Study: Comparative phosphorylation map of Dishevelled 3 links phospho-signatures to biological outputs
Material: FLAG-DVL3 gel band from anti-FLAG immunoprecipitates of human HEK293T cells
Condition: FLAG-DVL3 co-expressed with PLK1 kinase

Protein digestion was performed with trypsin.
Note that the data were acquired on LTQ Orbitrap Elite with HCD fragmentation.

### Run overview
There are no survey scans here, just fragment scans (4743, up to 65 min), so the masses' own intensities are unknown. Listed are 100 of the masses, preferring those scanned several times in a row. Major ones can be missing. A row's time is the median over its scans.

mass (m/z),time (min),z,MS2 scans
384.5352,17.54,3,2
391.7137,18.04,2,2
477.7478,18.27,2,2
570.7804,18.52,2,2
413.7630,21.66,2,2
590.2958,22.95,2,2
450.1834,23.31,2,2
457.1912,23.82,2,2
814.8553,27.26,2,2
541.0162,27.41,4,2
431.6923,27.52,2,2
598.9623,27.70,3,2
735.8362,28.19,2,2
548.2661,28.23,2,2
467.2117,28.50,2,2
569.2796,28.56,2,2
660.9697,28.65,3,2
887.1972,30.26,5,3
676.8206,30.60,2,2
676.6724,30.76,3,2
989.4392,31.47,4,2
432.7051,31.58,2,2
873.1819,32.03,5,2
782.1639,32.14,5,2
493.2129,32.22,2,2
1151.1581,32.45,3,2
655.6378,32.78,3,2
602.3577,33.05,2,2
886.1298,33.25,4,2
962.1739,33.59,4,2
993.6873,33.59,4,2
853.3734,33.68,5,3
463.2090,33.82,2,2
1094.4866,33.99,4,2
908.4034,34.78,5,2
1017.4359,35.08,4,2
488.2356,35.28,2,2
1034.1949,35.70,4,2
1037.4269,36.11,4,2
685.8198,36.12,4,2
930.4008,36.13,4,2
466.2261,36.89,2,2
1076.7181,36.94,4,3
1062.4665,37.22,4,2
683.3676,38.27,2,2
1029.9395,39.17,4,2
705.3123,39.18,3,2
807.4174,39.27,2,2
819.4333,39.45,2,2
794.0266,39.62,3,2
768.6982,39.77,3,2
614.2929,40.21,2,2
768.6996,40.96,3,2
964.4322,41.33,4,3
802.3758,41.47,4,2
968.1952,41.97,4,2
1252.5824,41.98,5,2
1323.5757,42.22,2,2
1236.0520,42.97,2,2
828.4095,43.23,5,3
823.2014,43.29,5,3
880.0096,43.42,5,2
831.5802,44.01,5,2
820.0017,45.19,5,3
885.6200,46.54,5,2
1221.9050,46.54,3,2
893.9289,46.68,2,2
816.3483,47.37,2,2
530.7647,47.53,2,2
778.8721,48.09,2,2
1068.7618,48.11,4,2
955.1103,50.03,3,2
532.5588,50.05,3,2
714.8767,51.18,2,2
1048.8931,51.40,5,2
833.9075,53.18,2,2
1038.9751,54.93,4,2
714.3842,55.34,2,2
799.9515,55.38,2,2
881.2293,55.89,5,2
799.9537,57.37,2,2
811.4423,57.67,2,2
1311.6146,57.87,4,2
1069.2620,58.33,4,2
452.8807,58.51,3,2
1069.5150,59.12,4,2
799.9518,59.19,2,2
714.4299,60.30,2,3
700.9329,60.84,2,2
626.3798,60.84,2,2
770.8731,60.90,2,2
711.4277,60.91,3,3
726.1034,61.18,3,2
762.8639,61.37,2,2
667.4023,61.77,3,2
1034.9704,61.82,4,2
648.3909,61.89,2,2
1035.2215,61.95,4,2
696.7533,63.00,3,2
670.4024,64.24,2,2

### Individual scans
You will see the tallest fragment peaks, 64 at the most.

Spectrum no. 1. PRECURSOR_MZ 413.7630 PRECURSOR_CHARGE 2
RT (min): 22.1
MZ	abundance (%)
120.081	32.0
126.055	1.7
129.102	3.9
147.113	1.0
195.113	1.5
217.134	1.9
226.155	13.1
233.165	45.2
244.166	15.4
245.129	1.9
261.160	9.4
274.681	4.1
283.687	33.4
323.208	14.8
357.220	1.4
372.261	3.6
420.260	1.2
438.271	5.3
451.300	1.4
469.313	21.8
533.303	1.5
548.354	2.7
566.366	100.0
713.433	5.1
Candidate: IFPPKPK (prob. 99%)
Assigned peaks: imm(F) 120.081 | y(1)-18 129.102 | y(1) 147.113 | internal PP 195.113 | internal FP-28 217.134 | y(2)-18 226.155 | a(2) 233.165 | y(2) 244.166 | internal FP 245.129 | b(2) 261.160 | y(5)^2+ 283.687 | internal PPK 323.208 | y(6)^2+ 357.220 | y(3) 372.261 | internal PPKP 420.260 | y(4)-18 451.300 | y(4) 469.313 | y(5) 566.366 | y(6) 713.433

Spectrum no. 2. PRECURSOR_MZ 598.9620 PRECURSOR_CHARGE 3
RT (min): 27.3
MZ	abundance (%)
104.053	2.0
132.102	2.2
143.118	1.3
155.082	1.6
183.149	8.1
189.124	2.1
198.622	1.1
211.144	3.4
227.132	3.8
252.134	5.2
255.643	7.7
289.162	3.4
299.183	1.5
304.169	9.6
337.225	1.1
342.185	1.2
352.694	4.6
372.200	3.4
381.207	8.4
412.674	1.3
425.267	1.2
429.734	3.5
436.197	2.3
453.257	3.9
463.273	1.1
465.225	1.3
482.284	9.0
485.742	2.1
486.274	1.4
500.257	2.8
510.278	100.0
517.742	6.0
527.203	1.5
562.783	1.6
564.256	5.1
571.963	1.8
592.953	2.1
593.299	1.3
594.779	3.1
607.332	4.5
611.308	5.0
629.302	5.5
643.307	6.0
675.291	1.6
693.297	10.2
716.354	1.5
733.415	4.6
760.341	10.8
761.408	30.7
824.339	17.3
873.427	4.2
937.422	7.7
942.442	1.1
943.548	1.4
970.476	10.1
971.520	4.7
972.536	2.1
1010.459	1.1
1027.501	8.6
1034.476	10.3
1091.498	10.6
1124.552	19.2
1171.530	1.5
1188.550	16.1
Candidate: R[Dimethyl]GGPGGPPGPLMEQM[Oxidation]GGR (prob. 85%); alternatively other (prob. 15%)
Assigned peaks: imm(M) 104.053 | internal GP 155.082 | internal PL-28 183.149 | b(4)^2+ 198.622 | internal PL 211.144 | b(5)^2+ 227.132 | internal GPP 252.134 | b(6)^2+ 255.643 | y(3) 289.162 | b(3) 299.183 | b(7)^2+ 304.169 | internal PLM 342.185 | b(8)^2+ 352.694 | b(9)-18^2+ 372.200 | b(9)^2+ 381.207 | y(7)^2+ 412.674 | b(10)^2+ 429.734 | y(4) 436.197 | b(5) 453.257 | a(6) 482.284 | y(9)-64^2+ 485.742 | b(11)^2+ 486.274 | y(5)-64 500.257 | b(6) 510.278 | y(9)^2+ 517.742 | y(11)-64^2+ 562.783 | y(5) 564.256 | y(11)^2+ 594.779 | b(7) 607.332 | y(12)-64^2+ 611.308 | y(6)-64 629.302 | y(12)^2+ 643.307 | y(6)-18 675.291 | y(6) 693.297 | a(9) 733.415 | y(7)-64 760.341 | b(9) 761.408 | y(7) 824.339 | y(8)-64 873.427 | y(8) 937.422 | y(9)-64 970.476 | y(10)-64 1027.501 | y(9) 1034.476 | y(10) 1091.498 | y(11)-64 1124.552 | y(11)-17 1171.530 | y(11) 1188.550

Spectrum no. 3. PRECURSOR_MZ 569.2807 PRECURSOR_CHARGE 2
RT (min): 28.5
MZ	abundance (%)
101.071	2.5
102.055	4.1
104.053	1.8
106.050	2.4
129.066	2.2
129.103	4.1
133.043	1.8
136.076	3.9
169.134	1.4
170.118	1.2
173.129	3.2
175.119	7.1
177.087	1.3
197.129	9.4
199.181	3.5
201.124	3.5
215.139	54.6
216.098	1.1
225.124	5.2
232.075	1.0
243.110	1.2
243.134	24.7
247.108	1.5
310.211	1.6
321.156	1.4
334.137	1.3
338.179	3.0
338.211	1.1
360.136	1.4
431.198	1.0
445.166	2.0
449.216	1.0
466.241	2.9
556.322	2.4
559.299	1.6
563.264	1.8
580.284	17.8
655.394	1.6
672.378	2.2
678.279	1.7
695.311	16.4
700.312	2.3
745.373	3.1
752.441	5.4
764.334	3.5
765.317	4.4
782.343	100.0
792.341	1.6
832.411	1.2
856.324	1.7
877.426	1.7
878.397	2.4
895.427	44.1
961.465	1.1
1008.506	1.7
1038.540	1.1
Candidate: ELISDNQYR (prob. 99%)
Assigned peaks: imm(Q) 101.071 | a(1) 102.055 | imm(Y) 136.076 | internal IS-28 173.129 | y(1) 175.119 | internal IS 201.124 | a(2) 215.139 | b(2)-18 225.124 | internal NQ 243.110 | b(2) 243.134 | y(2)-17 321.156 | y(2) 338.179 | b(3)-18 338.211 | internal SDNQ 445.166 | y(3)-17 449.216 | y(3) 466.241 | y(4) 580.284 | y(5)-17 678.279 | y(5) 695.311 | y(6)-18 764.334 | y(6)-17 765.317 | y(6) 782.343 | y(7)-17 878.397 | y(7) 895.427 | y(8) 1008.506

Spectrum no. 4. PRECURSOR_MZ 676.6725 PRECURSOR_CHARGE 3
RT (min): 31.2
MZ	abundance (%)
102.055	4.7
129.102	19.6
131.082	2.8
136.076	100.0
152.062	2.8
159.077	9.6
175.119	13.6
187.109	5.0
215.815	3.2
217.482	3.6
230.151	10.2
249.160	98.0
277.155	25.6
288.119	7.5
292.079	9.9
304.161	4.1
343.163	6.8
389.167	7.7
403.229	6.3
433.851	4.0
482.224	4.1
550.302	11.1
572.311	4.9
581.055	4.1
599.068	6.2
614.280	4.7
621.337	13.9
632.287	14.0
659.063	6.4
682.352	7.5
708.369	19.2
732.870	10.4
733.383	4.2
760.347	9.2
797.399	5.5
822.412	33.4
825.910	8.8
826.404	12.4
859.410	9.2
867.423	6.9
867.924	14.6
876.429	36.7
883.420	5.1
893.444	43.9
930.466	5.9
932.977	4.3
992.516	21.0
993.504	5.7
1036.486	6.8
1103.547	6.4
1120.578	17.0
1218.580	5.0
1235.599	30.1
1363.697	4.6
Candidate: YITGETKDQVANSAFVER (prob. 99%)
Assigned peaks: imm(E) 102.055 | internal TG-28 131.082 | imm(Y) 136.076 | internal TG 159.077 | y(1) 175.119 | internal TK 230.151 | a(2) 249.160 | b(2) 277.155 | internal TGE 288.119 | y(2) 304.161 | internal DQV 343.163 | internal TGET 389.167 | y(3) 403.229 | y(4) 550.302 | y(5) 621.337 | y(12)^2+ 682.352 | y(6) 708.369 | y(13)^2+ 732.870 | y(14)^2+ 797.399 | y(7) 822.412 | y(15)^2+ 825.910 | y(16)-18^2+ 867.423 | y(16)-17^2+ 867.924 | y(16)^2+ 876.429 | y(8) 893.444 | y(17)^2+ 932.977 | y(9) 992.516 | b(9) 1036.486 | y(10)-17 1103.547 | y(10) 1120.578 | y(11)-17 1218.580 | y(11) 1235.599 | y(12) 1363.697

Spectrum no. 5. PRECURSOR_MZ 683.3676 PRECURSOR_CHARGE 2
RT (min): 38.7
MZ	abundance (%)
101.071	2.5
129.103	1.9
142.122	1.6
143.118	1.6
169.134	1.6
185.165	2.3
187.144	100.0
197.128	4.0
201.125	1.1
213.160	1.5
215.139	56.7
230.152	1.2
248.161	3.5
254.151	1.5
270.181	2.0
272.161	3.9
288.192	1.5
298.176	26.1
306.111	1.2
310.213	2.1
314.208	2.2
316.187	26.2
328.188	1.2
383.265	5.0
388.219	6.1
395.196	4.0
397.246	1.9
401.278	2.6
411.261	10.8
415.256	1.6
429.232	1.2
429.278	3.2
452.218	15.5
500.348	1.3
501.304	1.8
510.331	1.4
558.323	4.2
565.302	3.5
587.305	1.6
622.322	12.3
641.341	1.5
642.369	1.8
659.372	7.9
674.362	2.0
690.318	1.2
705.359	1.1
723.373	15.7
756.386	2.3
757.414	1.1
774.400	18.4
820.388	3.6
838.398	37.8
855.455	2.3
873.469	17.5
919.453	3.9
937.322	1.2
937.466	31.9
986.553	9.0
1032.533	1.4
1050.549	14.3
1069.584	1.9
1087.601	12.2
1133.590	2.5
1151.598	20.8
Candidate: TLTIVDTGIGM[Oxidation]TK (prob. 50%); alternatively TLTLVDTGIGM[Oxidation]TK (prob. 50%)
Mass alone cannot separate the I and L versions.
Assigned peaks (first sequence): y(1)-18 129.103 | internal IV-28 185.165 | a(2) 187.144 | b(2)-18 197.128 | internal IV 213.160 | b(2) 215.139 | y(2)-18 230.152 | y(2) 248.161 | internal TGI-18 254.151 | internal TGI 272.161 | a(3) 288.192 | b(3)-18 298.176 | internal GM[Oxidation]T 306.111 | internal TIV 314.208 | b(3) 316.187 | internal IVD 328.188 | y(4)-64 388.219 | y(3) 395.196 | b(4)-18 411.261 | internal TIVD 429.232 | y(4) 452.218 | y(5)-64 501.304 | b(5)-18 510.331 | y(6)-64 558.323 | y(5) 565.302 | y(6) 622.322 | y(7)-64 659.372 | precursor-18^2+ 674.362 | y(7)-18 705.359 | y(7) 723.373 | y(8)-64 774.400 | y(8)-18 820.388 | y(8) 838.398 | y(9)-64 873.469 | y(9)-18 919.453 | y(9) 937.466 | y(10)-64 986.553 | y(10)-18 1032.533 | y(10) 1050.549 | y(11)-64 1087.601 | y(11)-18 1133.590 | y(11) 1151.598

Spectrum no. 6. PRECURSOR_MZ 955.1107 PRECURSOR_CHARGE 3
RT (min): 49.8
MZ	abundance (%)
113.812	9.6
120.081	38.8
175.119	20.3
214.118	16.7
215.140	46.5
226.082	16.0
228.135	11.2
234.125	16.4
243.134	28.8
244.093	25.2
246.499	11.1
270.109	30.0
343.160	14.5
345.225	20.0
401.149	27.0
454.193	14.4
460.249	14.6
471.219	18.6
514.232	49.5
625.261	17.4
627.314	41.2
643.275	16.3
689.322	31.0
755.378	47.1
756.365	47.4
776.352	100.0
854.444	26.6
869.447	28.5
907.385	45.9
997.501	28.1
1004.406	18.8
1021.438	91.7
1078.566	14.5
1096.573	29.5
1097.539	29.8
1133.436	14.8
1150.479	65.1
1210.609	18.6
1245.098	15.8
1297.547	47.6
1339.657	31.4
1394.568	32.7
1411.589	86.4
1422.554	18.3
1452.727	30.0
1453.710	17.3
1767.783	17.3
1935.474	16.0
Candidate: IEPGDMLLQVNEINFENMSNDDAVR (prob. 99%)
Assigned peaks: imm(F) 120.081 | y(1) 175.119 | internal VN 214.118 | a(2) 215.140 | internal NE-18 226.082 | internal QV 228.135 | b(2) 243.134 | internal NE 244.093 | internal PGD 270.109 | internal VNE 343.160 | y(3) 345.225 | internal PGDM 401.149 | y(4) 460.249 | internal QVNE 471.219 | internal PGDML 514.232 | b(6)-18 625.261 | internal PGDMLL 627.314 | b(6) 643.275 | y(6) 689.322 | b(7) 756.365 | y(7) 776.352 | b(8) 869.447 | y(8) 907.385 | b(9) 997.501 | y(9)-17 1004.406 | y(9) 1021.438 | b(10)-18 1078.566 | b(10) 1096.573 | y(10) 1150.479 | b(11) 1210.609 | y(11) 1297.547 | b(12) 1339.657 | y(12)-17 1394.568 | y(12) 1411.589 | b(13) 1452.727

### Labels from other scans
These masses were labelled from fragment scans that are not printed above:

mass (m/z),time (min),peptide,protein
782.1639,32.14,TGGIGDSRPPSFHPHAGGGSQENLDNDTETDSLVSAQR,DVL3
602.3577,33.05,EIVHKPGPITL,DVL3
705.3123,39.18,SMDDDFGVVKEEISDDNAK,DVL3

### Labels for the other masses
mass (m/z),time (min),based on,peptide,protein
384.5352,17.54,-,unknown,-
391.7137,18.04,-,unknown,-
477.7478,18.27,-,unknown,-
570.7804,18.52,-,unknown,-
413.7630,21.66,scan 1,IFPPKPK,-
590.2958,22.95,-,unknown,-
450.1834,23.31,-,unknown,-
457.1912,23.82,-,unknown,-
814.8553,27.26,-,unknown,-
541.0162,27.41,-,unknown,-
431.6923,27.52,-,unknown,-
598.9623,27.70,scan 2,R[Dimethyl]GGPGGPPGPLMEQM[Oxidation]GGR,EWSR1
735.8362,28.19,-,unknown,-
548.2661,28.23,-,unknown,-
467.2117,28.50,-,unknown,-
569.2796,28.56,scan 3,ELISDNQYR,MCM3
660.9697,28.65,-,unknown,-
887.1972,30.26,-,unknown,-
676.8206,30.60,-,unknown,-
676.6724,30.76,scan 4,YITGETKDQVANSAFVER,HSP90AA1
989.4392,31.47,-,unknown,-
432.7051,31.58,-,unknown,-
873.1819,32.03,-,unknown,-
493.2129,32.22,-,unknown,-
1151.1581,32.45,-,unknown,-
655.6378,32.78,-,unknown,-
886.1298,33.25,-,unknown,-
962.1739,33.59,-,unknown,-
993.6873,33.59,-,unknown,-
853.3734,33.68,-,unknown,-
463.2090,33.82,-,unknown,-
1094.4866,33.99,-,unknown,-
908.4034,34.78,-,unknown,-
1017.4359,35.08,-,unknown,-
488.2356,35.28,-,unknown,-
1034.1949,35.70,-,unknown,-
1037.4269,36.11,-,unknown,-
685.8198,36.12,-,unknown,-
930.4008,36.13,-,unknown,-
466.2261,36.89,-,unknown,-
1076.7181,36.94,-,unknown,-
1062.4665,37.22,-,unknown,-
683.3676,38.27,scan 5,TLTIVDTGIGM[Oxidation]TK (I or L uncertain),HSP90AB1 (or a close relative)
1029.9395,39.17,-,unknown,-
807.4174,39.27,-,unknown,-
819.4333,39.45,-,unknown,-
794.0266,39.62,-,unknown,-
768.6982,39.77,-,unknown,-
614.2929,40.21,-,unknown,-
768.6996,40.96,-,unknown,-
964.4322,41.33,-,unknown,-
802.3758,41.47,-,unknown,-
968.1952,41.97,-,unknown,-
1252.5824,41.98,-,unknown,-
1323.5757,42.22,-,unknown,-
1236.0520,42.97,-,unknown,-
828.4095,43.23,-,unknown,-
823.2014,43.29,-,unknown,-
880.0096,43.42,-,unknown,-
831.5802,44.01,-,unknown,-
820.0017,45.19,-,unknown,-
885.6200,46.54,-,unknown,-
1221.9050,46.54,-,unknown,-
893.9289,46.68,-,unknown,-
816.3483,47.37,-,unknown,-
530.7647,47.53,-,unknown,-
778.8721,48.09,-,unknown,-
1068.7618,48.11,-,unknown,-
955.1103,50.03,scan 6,IEPGDMLLQVNEINFENMSNDDAVR,DVL3
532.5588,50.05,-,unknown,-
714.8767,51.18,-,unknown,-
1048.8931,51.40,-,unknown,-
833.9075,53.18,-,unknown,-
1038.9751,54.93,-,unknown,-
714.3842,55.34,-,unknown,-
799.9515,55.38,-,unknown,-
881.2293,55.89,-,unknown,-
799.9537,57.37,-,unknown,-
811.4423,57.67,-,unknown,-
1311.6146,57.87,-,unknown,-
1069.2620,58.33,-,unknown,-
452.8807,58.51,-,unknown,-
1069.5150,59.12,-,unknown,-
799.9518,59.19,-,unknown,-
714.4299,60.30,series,"probably a PEG-type polymer or detergent, in a series with steps of C2H4O",-
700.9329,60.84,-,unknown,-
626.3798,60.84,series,"probably a PEG-type polymer or detergent, in a series with steps of C2H4O",-
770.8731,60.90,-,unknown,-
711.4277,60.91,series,"probably a PEG-type polymer or detergent, in a series with steps of C2H4O",-
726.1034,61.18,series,"probably a PEG-type polymer or detergent, in a series with steps of C2H4O",-
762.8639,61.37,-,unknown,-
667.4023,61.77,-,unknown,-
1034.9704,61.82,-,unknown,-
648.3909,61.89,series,"probably a PEG-type polymer or detergent, in a series with steps of C2H4O",-
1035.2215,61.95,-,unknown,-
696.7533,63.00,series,"probably a PEG-type polymer or detergent, in a series with steps of C2H4O",-
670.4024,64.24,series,"probably a PEG-type polymer or detergent, in a series with steps of C2H4O",-

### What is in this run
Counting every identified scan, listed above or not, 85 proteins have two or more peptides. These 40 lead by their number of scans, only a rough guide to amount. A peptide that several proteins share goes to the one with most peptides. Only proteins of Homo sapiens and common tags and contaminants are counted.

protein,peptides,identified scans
"Segment polarity protein dishevelled homolog DVL-3 (DVL3, Q92997)",54,86
"Heat shock protein HSP 90-beta (HSP90AB1, P08238)",49,53
"Chymotrypsinogen A (P00766, Bos taurus), a common contaminant",23,36
"N-alpha-acetyltransferase 15, NatA auxiliary subunit (NAA15, Q9BXJ9)",33,34
"C-1-tetrahydrofolate synthase, cytoplasmic (MTHFD1, P11586)",32,32
"Heterogeneous nuclear ribonucleoprotein U-like protein 1 (HNRNPUL1, Q9BUJ2)",25,29
"Keratin, type II cytoskeletal 1 (KRT1, P04264), a common contaminant",26,26
"AP-2 complex subunit alpha-2 (AP2A2, O94973)",22,22
"RNA-binding protein EWS (EWSR1, Q01844)",15,22
"Heat shock protein HSP 90-alpha (HSP90AA1, P07900)",20,20
"Elongation factor 2 (EEF2, P13639)",20,20
"DNA replication licensing factor MCM5 (MCM5, P33992)",18,20
"RNA cytosine C(5)-methyltransferase NSUN2 (NSUN2, Q08J23)",18,19
"DNA replication licensing factor MCM3 (MCM3, P25205)",17,17
"DNA replication licensing factor MCM6 (MCM6, Q14566)",17,17
"Glycogen phosphorylase, liver form (PYGL, P06737)",15,17
"Nucleolar RNA helicase 2 (DDX21, Q9NR30)",16,16
"X-ray repair cross-complementing protein 5 (XRCC5, P13010)",15,15
"DNA replication licensing factor MCM4 (MCM4, P33991)",14,14
"Segment polarity protein dishevelled homolog DVL-2 (DVL2, O14641)",13,14
"Keratin, type I cytoskeletal 10 (KRT10, P13645), a common contaminant",13,13
"Transcription intermediary factor 1-beta (TRIM28, Q13263)",12,12
"AP-2 complex subunit beta (AP2B1, P63010)",12,12
"Trypsin (P00761, Sus scrofa), a common contaminant",12,12
"Interleukin enhancer-binding factor 3 (ILF3, Q12906)",11,12
"Coatomer subunit beta' (COPB2, P35606)",11,11
"Methionine--tRNA ligase, cytoplasmic (MARS1, P56192)",10,10
"AP-2 complex subunit alpha-1 (AP2A1, O95782)",10,10
"Keratin, type I cytoskeletal 9 (KRT9, P35527), a common contaminant",9,9
"Endoplasmin (HSP90B1, P14625)",9,9
"FACT complex subunit SSRP1 (SSRP1, Q08945)",9,9
"Cell division cycle 5-like protein (CDC5L, Q99459)",8,9
"Pre-mRNA-processing factor 6 (PRPF6, O94906)",8,8
"Kinesin-like protein KIF2A (KIF2A, O00139)",8,8
"Zinc phosphodiesterase ELAC protein 2 (ELAC2, Q9BQ52)",8,8
"Glutamate dehydrogenase 1, mitochondrial (GLUD1, P00367)",8,8
"Keratin, type II cytoskeletal 2 epidermal (KRT2, P35908), a common contaminant",8,8
"A-kinase anchor protein 8-like (AKAP8L, Q9ULX6)",7,7
"Lymphoid-specific helicase (HELLS, Q9NRZ9)",7,7
"Serine/threonine-protein kinase PLK1 (PLK1, P53350)",7,7